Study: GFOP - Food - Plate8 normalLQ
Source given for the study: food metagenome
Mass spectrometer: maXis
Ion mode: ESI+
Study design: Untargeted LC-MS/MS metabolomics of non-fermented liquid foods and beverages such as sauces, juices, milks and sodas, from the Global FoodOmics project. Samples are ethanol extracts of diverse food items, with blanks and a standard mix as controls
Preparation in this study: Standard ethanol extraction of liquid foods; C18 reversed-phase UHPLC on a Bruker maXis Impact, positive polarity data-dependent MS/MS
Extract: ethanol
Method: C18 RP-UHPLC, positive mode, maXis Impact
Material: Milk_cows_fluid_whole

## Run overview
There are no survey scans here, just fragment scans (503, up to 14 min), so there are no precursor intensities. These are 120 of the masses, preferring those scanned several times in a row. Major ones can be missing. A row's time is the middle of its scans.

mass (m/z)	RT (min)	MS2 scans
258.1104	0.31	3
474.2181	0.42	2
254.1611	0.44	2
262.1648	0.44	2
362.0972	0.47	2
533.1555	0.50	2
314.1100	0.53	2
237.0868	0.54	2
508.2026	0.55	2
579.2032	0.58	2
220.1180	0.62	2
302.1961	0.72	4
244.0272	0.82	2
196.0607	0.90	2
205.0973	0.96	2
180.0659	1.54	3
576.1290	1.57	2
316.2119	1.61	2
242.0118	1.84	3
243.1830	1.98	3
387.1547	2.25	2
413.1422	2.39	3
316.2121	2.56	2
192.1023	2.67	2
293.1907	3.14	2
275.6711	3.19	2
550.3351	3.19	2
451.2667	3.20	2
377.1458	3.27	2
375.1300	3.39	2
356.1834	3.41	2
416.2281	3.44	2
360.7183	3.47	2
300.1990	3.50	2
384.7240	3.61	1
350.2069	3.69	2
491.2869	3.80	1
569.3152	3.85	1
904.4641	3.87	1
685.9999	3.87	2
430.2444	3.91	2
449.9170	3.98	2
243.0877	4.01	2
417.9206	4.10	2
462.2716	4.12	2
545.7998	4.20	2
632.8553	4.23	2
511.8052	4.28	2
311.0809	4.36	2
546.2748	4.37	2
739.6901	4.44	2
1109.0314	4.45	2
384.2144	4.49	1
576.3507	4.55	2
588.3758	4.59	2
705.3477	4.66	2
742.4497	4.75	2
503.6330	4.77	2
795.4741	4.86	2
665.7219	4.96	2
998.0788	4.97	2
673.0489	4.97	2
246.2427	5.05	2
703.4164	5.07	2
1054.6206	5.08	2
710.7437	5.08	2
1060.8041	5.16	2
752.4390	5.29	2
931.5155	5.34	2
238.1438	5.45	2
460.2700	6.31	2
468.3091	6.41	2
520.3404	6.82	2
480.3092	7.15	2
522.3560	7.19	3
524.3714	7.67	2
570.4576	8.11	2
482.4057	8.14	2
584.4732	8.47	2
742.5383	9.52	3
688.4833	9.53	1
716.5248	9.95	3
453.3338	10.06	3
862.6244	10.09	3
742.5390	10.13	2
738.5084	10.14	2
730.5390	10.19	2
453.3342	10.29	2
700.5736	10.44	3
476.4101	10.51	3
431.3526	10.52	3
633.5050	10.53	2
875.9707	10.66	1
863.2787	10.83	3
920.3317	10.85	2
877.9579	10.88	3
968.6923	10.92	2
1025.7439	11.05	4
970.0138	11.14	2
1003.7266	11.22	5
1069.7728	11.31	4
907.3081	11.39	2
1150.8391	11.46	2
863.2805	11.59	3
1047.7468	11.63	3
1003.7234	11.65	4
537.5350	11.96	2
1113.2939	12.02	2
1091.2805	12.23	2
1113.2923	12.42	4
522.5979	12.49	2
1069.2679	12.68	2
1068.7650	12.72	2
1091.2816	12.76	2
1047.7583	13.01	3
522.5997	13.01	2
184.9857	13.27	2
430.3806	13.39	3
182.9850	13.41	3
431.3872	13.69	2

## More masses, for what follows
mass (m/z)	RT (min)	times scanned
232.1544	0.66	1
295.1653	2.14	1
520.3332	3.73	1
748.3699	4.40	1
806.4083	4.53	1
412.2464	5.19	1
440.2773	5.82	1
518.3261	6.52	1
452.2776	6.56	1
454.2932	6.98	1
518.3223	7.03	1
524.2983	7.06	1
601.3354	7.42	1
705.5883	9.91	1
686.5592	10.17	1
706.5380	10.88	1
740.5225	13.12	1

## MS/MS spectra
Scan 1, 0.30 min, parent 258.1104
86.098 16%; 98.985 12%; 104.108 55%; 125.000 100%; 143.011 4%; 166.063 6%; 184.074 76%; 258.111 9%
[M+H]+, C8H20NO6P, C[N+](C)(C)CCOP(=O)([O-])OCC(O)CO, Glycero-3-phosphocholine [level 2] A positional isomer or stereoisomer could give the same spectrum.
Assigned peaks: 86.098: C5H12N+; 98.985: H4O4P+; 104.108: C5H14NO+ choline; 125.000: C2H6O4P+; 166.063: C5H13NO3P+ loss of C3H8O3; 184.074: C5H15NO4P+ phosphocholine head group; 258.111: C8H21NO6P+ precursor

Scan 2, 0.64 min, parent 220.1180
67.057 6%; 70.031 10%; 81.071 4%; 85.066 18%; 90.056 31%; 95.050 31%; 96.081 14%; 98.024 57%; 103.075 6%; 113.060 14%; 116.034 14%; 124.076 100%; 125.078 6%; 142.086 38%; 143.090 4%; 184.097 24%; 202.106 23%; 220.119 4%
[M+H]+ of C9H17NO5: pantothenic acid, CC(C)(CO)C(O)C(=O)NCCC(=O)O. Likely class: Organooxygen compounds.
Candidates for C9H17NO5 [M+H]+, with the chance of each: pantothenic acid, CC(C)(CO)C(O)C(=O)NCCC(=O)O: 0.95; not listed: 0.05
Assigned peaks: 81.071: C6H9+; 85.066: C5H9O+; 90.056: C3H8NO2+; 95.050: C6H7O+; 96.081: C6H10N+; 98.024: C4H4NO2+; 103.075: C5H11O2+; 113.060: C6H9O2+; 116.034: C4H6NO3+; 124.076: C7H10NO+; 142.086: C7H12NO2+ loss of C2H6O3; 184.097: C9H14NO3+ loss of 2 H2O; 220.119: C9H18NO5+ precursor

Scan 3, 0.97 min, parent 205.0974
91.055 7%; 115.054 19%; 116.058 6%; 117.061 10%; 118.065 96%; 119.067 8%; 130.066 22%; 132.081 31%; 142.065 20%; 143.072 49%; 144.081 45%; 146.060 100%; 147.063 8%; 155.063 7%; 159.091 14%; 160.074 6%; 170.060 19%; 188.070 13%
[M+H]+ of Tryptophan (C11H12N2O2); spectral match. NC(Cc1c[nH]c2ccccc12)C(=O)O.
Assigned peaks: 91.055: C7H7+; 115.054: C9H7+ loss of C2H6N2O2; 118.065: C8H8N+ loss of C3H5NO2; 130.066: C9H8N+ indolylmethyl (quinolinium); 132.081: C9H10N+ loss of C2H3NO2; 142.065: C10H8N+ loss of CH5NO2; 144.081: C10H10N+ loss of CH3NO2; 146.060: C9H8NO+ loss of C2H5NO; 159.091: C10H11N2+ tryptophan immonium; 170.060: C11H8NO+ loss of H2O + NH3; 188.070: C11H10NO2+ loss of NH3

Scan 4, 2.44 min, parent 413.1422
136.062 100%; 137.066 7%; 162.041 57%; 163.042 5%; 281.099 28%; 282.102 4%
Putatively N6-Threonylcarbamoyladenosine (C15H20N6O8, [M+H]+): CC(O)C(NC(=O)Nc1ncnc2c1ncn2C1OC(CO)C(O)C1O)C(=O)O.
Assigned peaks: 136.062: C5H6N5+ protonated adenine; 162.041: C6H4N5O+; 281.099: C10H13N6O4+

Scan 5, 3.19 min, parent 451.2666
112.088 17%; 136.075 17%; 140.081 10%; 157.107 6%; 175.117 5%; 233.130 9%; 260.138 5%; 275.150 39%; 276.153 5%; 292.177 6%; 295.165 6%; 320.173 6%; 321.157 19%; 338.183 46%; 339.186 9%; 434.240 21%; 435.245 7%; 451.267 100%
[M+H]+ of C21H34N6O5; a weak lead is Arg-Tyr-Ile, CCC(C)C(NC(=O)C(Cc1ccc(O)cc1)NC(=O)C(N)CCCN=C(N)N)C(=O)O or something close to it.
Candidates for C21H34N6O5 [M+H]+, with the chance of each: Arg-Tyr-Ile, CCC(C)C(NC(=O)C(Cc1ccc(O)cc1)NC(=O)C(N)CCCN=C(N)N)C(=O)O: 0.05; Arg-Tyr-Leu, CC(C)CC(NC(=O)C(Cc1ccc(O)cc1)NC(=O)C(N)CCCN=C(N)N)C(=O)O: 0.05; not listed: 0.90
Assigned peaks: 112.088: C5H10N3+; 136.075: C8H10NO+; 233.130: C13H17N2O2+; 275.150: C14H19N4O2+; 292.177: C14H22N5O2+; 295.165: C15H23N2O4+; 320.173: C15H22N5O3+; 321.157: C15H21N4O4+; 338.183: C15H24N5O4+; 434.240: C21H32N5O5+ loss of NH3; 451.267: C21H35N6O5+ precursor

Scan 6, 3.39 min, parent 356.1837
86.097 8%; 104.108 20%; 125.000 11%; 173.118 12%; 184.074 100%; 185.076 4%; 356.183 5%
Likely the lipid LPC 6:0 (C14H30NO7P, [M+H]+).
Assigned peaks: 86.097: C5H12N+; 104.108: C5H14NO+; 125.000: C2H6O4P+; 173.118: C9H17O3+; 184.074: C5H15NO4P+; 356.183: C14H31NO7P+ precursor

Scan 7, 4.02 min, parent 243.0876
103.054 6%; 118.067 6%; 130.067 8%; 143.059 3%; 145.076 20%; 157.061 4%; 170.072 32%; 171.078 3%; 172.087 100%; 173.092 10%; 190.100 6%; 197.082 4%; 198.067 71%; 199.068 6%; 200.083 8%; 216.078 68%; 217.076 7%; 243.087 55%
Putatively lumichrome (C12H10N4O2, [M+H]+): Cc1cc2nc3[nH]c(=O)[nH]c(=O)c3nc2cc1C.
Assigned peaks: 103.054: C8H7+; 145.076: C9H9N2+ loss of C3H2N2O2; 170.072: C10H8N3+ loss of C2H3NO2; 172.087: C10H10N3+ loss of C2HNO2; 197.082: C11H9N4+ loss of CH2O2; 198.067: C11H8N3O+ loss of CH3NO; 200.083: C11H10N3O+ loss of HNCO; 216.078: C11H10N3O2+ loss of HCN; 243.087: C12H11N4O2+ precursor

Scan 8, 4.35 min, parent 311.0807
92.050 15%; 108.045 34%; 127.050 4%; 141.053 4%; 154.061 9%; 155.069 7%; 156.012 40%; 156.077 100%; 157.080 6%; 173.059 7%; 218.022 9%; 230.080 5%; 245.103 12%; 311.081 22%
Likely Sulfadimethoxine, COc1cc(NS(=O)(=O)c2ccc(N)cc2)nc(OC)n1 (C12H14N4O4S, [M+H]+).
Candidates for C12H14N4O4S [M+H]+, with the chance of each: Sulfadimethoxine, COc1cc(NS(=O)(=O)c2ccc(N)cc2)nc(OC)n1: 0.79; sulphamoprine, COc1cc(OC)nc(NS(=O)(=O)c2ccc(N)cc2)n1: 0.09; Sulfadoxine, COc1ncnc(NS(=O)(=O)c2ccc(N)cc2)c1OC: 0.05; not listed: 0.07
Assigned peaks: 92.050: C6H6N+; 108.045: C6H6NO+; 154.061: C6H8N3O2+; 156.012: C6H6NO2S+; 156.077: C6H10N3O2+; 245.103: C12H13N4O2+ loss of H2O2S; 311.081: C12H15N4O4S+ precursor

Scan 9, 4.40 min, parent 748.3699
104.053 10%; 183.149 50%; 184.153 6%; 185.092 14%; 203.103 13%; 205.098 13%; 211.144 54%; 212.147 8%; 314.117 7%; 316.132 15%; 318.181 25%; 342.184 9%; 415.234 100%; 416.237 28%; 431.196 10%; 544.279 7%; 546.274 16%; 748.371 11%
[M+H]+ of C35H53N7O9S; a weak lead is CSCCC(NC(=O)C(NC(=O)C(N)C(C)O)C(C)O)C(=O)N1CCCC1C(=O)NC(CC(C)C)C(=O)NC(Cc1c[nH]c2ccccc12)C(=O)O or something close to it. Likely class: Carboxylic acids and derivatives.
Assigned peaks: 104.053: C4H10NS+; 183.149: C10H19N2O+; 185.092: C8H13N2O3+; 203.103: C8H15N2O4+; 205.098: C11H13N2O2+; 211.144: C11H19N2O2+; 318.181: C17H24N3O3+; 748.371: C35H54N7O9S+ precursor

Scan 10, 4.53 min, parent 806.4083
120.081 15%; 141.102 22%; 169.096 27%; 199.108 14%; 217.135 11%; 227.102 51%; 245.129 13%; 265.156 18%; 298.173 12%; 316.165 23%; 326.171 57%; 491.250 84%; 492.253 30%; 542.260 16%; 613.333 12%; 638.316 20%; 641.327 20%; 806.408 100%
Likely CC(N)C(=O)N1CCCC1C(=O)NC(Cc1ccccc1)C(=O)N1CCCC1C(=O)NC(CCC(=O)O)C(=O)NC(C(=O)NC(Cc1ccccc1)C(=O)O)C(C)C or a close isomer (C41H55N7O10, [M+H]+).
Assigned peaks: 120.081: C8H10N+; 141.102: C7H13N2O+; 169.096: C6H11N5O+•; 199.108: C9H15N2O3+; 217.135: C13H17N2O+; 227.102: C8H13N5O3+•; 245.129: C14H17N2O2+; 265.156: C14H21N2O3+; 298.173: C9H24N5O6+; 316.165: C17H22N3O3+; 326.171: C15H24N3O5+; 638.316: C28H44N7O10+; 641.327: C39H41N6O3+; 806.408: C41H56N7O10+ precursor

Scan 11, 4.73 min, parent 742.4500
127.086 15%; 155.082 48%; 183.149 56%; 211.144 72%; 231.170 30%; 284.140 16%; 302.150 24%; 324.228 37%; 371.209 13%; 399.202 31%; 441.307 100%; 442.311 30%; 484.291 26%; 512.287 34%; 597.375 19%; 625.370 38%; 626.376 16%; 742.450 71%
[M+H]+ of C38H59N7O8; a weak lead is CCC(C)C(NC(=O)C(NC(=O)C1CCCN1C(=O)C(Cc1ccccc1)NC(=O)C1CCCN1C(=O)CN)C(C)CC)C(=O)NC(C(=O)O)C(C)C or something close to it.
Candidates for C38H59N7O8 [M+H]+, with the chance of each: CCC(C)C(NC(=O)C(NC(=O)C1CCCN1C(=O)C(Cc1ccccc1)NC(=O)C1CCCN1C(=O)CN)C(C)CC)C(=O)NC(C(=O)O)C(C)C: 0.42; CCC(C)C(NC(=O)C1CCCN1C(=O)C(Cc1ccccc1)NC(=O)C1CCCN1C(=O)CN)C(=O)NC(CC(C)C)C(=O)NC(C(=O)O)C(C)C: 0.12; not listed: 0.46
Assigned peaks: 127.086: C6H11N2O+; 155.082: C7H11N2O2+; 183.149: C10H19N2O+; 211.144: C11H19N2O2+; 231.170: C11H23N2O3+; 284.140: C16H18N3O2+; 302.150: C16H20N3O3+; 324.228: C17H30N3O3+; 371.209: C20H27N4O3+; 399.202: C20H31O8+; 441.307: C22H41N4O5+; 512.287: C27H38N5O5+; 625.370: C33H49N6O6+; 742.450: C38H60N7O8+ precursor

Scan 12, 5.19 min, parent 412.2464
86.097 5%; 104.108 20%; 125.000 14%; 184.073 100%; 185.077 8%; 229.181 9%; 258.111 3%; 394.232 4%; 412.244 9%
LPC 10:0, C18H38NO7P, [M+H]+; lysophosphatidylcholine by its class-specific fragments.
Assigned peaks: 86.097: C5H12N+; 104.108: C5H14NO+; 125.000: C2H6O4P+; 184.073: C5H15NO4P+; 229.181: C13H25O3+; 412.244: C18H39NO7P+ precursor

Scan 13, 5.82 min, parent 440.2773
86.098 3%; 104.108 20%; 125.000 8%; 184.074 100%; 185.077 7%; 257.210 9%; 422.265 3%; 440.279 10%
Level 3: LPC 12:0 | C20H42NO7P | [M+H]+.
Assigned peaks: 104.108: C5H14NO+; 125.000: C2H6O4P+; 184.074: C5H15NO4P+; 440.279: C20H43NO7P+ precursor

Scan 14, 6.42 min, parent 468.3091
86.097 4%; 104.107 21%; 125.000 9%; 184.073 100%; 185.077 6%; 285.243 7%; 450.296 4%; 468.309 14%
Lipid: LPC 14:0 (C22H46NO7P, [M+H]+).
Assigned peaks: 86.097: C5H12N+; 104.107: C5H14NO+; 125.000: C2H6O4P+; 184.073: C5H15NO4P+; 285.243: C17H33O3+; 468.309: C22H47NO7P+ precursor

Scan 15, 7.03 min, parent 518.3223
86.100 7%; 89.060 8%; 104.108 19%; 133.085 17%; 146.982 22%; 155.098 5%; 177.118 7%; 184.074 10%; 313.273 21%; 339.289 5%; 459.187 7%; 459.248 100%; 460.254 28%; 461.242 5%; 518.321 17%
Lipid LPC 16:0 (C24H50NO7P, [M+Na]+); chains and positions are not fixed.
Assigned peaks: 104.108: C5H14NO+; 146.982: C2H5NaO4P+; 313.273: C19H37O3+; 339.289: C21H39O3+; 459.248: C21H41NaO7P+ loss of C3H9N; 518.321: C24H50NNaO7P+ precursor

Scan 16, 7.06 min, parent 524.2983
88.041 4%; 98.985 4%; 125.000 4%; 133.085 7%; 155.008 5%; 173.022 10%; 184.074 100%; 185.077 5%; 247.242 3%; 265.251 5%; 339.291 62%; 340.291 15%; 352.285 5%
A weak lead: LPS 18:1, C24H46NO9P, [M+H]+.
Assigned peaks: 98.985: H4O4P+; 125.000: C2H6O4P+; 184.074: C5H15NO4P+; 339.291: C21H39O3+; 352.285: C21H38NO3+

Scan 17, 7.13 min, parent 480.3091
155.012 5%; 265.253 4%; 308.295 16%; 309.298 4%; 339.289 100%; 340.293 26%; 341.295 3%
lysophosphatidylethanolamine; LPE 18:1; C23H46NO7P; [M+H]+.
Assigned peaks: 155.012: C3H8O5P+; 308.295: C20H38NO+; 339.289: C21H39O3+

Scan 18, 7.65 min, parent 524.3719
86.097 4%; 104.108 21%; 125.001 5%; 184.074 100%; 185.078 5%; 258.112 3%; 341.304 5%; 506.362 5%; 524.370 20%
LPC 18:0, C26H54NO7P, [M+H]+; lysophosphatidylcholine by its class-specific fragments.
Assigned peaks: 104.108: C5H14NO+; 125.001: C2H6O4P+; 184.074: C5H15NO4P+; 506.362: C26H53NO6P+ loss of H2O; 524.370: C26H55NO7P+ precursor

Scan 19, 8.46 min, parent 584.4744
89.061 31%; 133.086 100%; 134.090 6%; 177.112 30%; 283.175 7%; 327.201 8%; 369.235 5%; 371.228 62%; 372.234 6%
[M+NH4]+ of C30H62O9; a weak lead is CCCCCCCCCCCCCCOCCOCCOCCOCCOCCOCCOCCOCCO or something close to it. Likely class: Organooxygen compounds.
Assigned peaks: 133.086: C6H13O3+; 177.112: C8H17O4+; 283.175: C12H27O7+; 371.228: C16H35O9+

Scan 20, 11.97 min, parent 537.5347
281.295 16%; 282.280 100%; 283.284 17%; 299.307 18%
[M+H]+ of C34H68N2O2; a weak lead is N-[2-(hexadecanoylamino)ethyl]hexadecanamide, CCCCCCCCCCCCCCCC(=O)NCCNC(=O)CCCCCCCCCCCCCCC or something close to it.
Assigned peaks: 281.295: C18H37N2+; 282.280: C18H36NO+; 299.307: C18H39N2O+

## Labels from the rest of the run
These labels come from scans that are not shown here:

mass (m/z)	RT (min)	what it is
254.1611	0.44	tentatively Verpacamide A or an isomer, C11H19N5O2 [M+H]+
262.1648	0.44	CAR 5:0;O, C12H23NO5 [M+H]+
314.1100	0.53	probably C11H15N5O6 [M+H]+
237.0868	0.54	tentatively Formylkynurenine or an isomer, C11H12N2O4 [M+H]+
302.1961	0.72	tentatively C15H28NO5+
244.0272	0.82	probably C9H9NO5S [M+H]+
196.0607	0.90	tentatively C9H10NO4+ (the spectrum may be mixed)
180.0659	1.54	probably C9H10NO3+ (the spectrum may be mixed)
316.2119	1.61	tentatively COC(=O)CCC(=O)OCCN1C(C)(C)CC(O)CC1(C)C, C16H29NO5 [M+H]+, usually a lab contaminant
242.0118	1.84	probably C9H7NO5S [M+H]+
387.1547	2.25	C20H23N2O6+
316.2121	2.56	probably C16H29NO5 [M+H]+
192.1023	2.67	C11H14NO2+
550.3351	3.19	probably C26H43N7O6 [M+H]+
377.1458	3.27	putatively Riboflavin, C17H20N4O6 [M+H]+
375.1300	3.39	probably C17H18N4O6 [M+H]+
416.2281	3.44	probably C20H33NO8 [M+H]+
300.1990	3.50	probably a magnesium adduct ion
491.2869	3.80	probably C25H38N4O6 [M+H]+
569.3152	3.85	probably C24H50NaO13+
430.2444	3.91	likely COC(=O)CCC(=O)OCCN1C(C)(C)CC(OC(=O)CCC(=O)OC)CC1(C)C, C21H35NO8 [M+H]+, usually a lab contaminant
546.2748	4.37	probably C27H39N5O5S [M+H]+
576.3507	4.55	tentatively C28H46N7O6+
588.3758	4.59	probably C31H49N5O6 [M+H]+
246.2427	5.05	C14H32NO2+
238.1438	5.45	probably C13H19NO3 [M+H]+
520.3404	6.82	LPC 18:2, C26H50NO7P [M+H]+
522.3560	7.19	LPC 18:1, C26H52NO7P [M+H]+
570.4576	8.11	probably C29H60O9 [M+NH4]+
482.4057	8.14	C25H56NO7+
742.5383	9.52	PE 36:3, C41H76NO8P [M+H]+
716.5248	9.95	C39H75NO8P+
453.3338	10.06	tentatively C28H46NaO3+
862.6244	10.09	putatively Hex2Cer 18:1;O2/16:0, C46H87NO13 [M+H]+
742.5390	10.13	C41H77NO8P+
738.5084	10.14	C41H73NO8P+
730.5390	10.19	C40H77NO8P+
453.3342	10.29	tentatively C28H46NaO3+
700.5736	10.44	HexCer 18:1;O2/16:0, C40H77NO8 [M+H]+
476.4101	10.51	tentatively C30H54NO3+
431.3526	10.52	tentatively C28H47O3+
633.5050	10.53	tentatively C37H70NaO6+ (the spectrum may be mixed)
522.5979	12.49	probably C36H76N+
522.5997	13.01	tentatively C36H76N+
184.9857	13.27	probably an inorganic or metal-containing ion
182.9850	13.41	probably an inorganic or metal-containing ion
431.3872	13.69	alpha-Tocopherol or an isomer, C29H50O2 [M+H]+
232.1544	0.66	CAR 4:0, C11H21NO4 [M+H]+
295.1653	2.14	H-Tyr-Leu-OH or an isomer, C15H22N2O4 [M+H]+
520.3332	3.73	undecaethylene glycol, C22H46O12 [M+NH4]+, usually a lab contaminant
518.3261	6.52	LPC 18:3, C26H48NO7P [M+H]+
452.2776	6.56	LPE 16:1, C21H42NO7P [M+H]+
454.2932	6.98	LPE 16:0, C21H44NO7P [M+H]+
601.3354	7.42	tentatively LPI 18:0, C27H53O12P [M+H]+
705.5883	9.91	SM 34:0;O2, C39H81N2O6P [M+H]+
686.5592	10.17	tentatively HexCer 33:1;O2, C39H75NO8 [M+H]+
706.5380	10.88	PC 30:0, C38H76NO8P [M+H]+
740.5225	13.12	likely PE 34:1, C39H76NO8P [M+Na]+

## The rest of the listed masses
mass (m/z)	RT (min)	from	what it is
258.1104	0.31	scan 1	putatively Glycero-3-phosphocholine, C8H20NO6P [M+H]+
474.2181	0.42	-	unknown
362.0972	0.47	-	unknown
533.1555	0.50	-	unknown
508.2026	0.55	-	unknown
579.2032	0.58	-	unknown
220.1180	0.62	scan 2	pantothenic acid, C9H17NO5 [M+H]+
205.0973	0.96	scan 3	putatively Tryptophan, C11H12N2O2 [M+H]+
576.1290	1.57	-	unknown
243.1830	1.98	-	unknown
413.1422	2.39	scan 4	putatively N6-Threonylcarbamoyladenosine, C15H20N6O8 [M+H]+
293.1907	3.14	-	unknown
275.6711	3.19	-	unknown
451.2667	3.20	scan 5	tentatively Arg-Tyr-Ile or an isomer, C21H34N6O5 [M+H]+
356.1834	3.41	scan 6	likely LPC 6:0, C14H30NO7P [M+H]+
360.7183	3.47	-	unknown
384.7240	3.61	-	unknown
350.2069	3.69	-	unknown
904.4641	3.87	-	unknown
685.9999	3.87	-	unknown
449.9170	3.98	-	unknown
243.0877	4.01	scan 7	putatively lumichrome, C12H10N4O2 [M+H]+
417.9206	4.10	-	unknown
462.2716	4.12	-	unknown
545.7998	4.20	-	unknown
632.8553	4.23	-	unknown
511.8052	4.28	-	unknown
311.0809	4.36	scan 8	likely Sulfadimethoxine, C12H14N4O4S [M+H]+, often an added standard
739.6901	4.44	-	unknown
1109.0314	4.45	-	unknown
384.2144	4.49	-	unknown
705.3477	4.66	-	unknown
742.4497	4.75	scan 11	tentatively CCC(C)C(NC(=O)C(NC(=O)C1CCCN1C(=O)C(Cc1ccccc1)NC(=O)C1CCCN1C(=O)CN)C(C)CC)C(=O)NC(C(=O)O)C(C)C or an isomer, C38H59N7O8 [M+H]+
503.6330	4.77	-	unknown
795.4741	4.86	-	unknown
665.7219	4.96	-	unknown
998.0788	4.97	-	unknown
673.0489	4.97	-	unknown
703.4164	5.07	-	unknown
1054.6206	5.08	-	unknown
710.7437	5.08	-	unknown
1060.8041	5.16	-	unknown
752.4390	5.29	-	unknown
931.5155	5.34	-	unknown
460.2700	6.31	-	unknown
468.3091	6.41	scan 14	LPC 14:0, C22H46NO7P [M+H]+
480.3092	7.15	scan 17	LPE 18:1, C23H46NO7P [M+H]+
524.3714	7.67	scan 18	LPC 18:0, C26H54NO7P [M+H]+
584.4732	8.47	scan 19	tentatively CCCCCCCCCCCCCCOCCOCCOCCOCCOCCOCCOCCOCCO or an isomer, C30H62O9 [M+NH4]+, usually a lab contaminant
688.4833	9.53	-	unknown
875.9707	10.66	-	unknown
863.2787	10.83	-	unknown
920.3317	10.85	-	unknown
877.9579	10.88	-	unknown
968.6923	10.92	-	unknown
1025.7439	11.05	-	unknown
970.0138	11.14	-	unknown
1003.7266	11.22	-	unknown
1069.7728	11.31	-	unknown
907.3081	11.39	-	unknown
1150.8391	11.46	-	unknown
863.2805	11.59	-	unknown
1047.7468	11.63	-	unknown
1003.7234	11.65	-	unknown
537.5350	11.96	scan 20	tentatively N-[2-(hexadecanoylamino)ethyl]hexadecanamide or an isomer, C34H68N2O2 [M+H]+, usually a lab contaminant
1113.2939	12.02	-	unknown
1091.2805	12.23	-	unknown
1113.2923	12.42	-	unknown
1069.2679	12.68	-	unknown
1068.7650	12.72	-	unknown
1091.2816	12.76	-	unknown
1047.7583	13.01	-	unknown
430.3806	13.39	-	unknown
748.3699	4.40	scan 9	tentatively CSCCC(NC(=O)C(NC(=O)C(N)C(C)O)C(C)O)C(=O)N1CCCC1C(=O)NC(CC(C)C)C(=O)NC(Cc1c[nH]c2ccccc12)C(=O)O or an isomer, C35H53N7O9S [M+H]+
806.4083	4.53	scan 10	likely CC(N)C(=O)N1CCCC1C(=O)NC(Cc1ccccc1)C(=O)N1CCCC1C(=O)NC(CCC(=O)O)C(=O)NC(C(=O)NC(Cc1ccccc1)C(=O)O)C(C)C or an isomer, C41H55N7O10 [M+H]+
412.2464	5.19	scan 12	LPC 10:0, C18H38NO7P [M+H]+
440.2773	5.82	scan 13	LPC 12:0, C20H42NO7P [M+H]+
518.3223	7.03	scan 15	LPC 16:0, C24H50NO7P [M+Na]+
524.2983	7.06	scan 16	tentatively LPS 18:1, C24H46NO9P [M+H]+

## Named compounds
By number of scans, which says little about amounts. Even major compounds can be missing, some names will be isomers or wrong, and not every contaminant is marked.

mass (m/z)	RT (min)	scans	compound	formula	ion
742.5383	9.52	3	PE 36:3	C41H76NO8P	[M+H]+
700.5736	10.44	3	HexCer 18:1;O2/16:0	C40H77NO8	[M+H]+
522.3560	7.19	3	LPC 18:1	C26H52NO7P	[M+H]+
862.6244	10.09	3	putatively Hex2Cer 18:1;O2/16:0	C46H87NO13	[M+H]+
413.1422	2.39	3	putatively N6-Threonylcarbamoyladenosine	C15H20N6O8	[M+H]+
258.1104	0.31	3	putatively Glycero-3-phosphocholine	C8H20NO6P	[M+H]+
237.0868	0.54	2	tentatively Formylkynurenine or an isomer	C11H12N2O4	[M+H]+
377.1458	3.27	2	putatively Riboflavin	C17H20N4O6	[M+H]+
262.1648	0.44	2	CAR 5:0;O	C12H23NO5	[M+H]+
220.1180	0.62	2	pantothenic acid	C9H17NO5	[M+H]+
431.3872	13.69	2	alpha-Tocopherol or an isomer	C29H50O2	[M+H]+
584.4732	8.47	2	tentatively CCCCCCCCCCCCCCOCCOCCOCCOCCOCCOCCOCCOCCO or an isomer, usually a lab contaminant	C30H62O9	[M+NH4]+
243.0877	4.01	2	putatively lumichrome	C12H10N4O2	[M+H]+
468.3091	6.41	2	LPC 14:0	C22H46NO7P	[M+H]+
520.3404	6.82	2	LPC 18:2	C26H50NO7P	[M+H]+
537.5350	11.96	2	tentatively N-[2-(hexadecanoylamino)ethyl]hexadecanamide or an isomer, usually a lab contaminant	C34H68N2O2	[M+H]+
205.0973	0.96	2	putatively Tryptophan	C11H12N2O2	[M+H]+
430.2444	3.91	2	likely COC(=O)CCC(=O)OCCN1C(C)(C)CC(OC(=O)CCC(=O)OC)CC1(C)C, usually a lab contaminant	C21H35NO8	[M+H]+
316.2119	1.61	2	tentatively COC(=O)CCC(=O)OCCN1C(C)(C)CC(O)CC1(C)C, usually a lab contaminant	C16H29NO5	[M+H]+
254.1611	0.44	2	tentatively Verpacamide A or an isomer	C11H19N5O2	[M+H]+
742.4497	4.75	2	tentatively CCC(C)C(NC(=O)C(NC(=O)C1CCCN1C(=O)C(Cc1ccccc1)NC(=O)C1CCCN1C(=O)CN)C(C)CC)C(=O)NC(C(=O)O)C(C)C or an isomer	C38H59N7O8	[M+H]+
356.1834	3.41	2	likely LPC 6:0	C14H30NO7P	[M+H]+
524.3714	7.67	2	LPC 18:0	C26H54NO7P	[M+H]+
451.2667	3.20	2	tentatively Arg-Tyr-Ile or an isomer	C21H34N6O5	[M+H]+
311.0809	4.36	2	likely Sulfadimethoxine, often an added standard	C12H14N4O4S	[M+H]+
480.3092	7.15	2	LPE 18:1	C23H46NO7P	[M+H]+
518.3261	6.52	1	LPC 18:3	C26H48NO7P	[M+H]+
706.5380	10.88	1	PC 30:0	C38H76NO8P	[M+H]+
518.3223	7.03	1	LPC 16:0	C24H50NO7P	[M+Na]+
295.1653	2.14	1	H-Tyr-Leu-OH or an isomer	C15H22N2O4	[M+H]+
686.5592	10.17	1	tentatively HexCer 33:1;O2	C39H75NO8	[M+H]+
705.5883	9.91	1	SM 34:0;O2	C39H81N2O6P	[M+H]+
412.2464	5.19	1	LPC 10:0	C18H38NO7P	[M+H]+
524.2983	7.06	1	tentatively LPS 18:1	C24H46NO9P	[M+H]+
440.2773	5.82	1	LPC 12:0	C20H42NO7P	[M+H]+
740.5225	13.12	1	likely PE 34:1	C39H76NO8P	[M+Na]+
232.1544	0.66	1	CAR 4:0	C11H21NO4	[M+H]+
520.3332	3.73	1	undecaethylene glycol, usually a lab contaminant	C22H46O12	[M+NH4]+
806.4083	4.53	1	likely CC(N)C(=O)N1CCCC1C(=O)NC(Cc1ccccc1)C(=O)N1CCCC1C(=O)NC(CCC(=O)O)C(=O)NC(C(=O)NC(Cc1ccccc1)C(=O)O)C(C)C or an isomer	C41H55N7O10	[M+H]+
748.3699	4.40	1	tentatively CSCCC(NC(=O)C(NC(=O)C(N)C(C)O)C(C)O)C(=O)N1CCCC1C(=O)NC(CC(C)C)C(=O)NC(Cc1c[nH]c2ccccc12)C(=O)O or an isomer	C35H53N7O9S	[M+H]+
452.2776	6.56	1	LPE 16:1	C21H42NO7P	[M+H]+
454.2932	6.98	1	LPE 16:0	C21H44NO7P	[M+H]+
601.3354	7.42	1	tentatively LPI 18:0	C27H53O12P	[M+H]+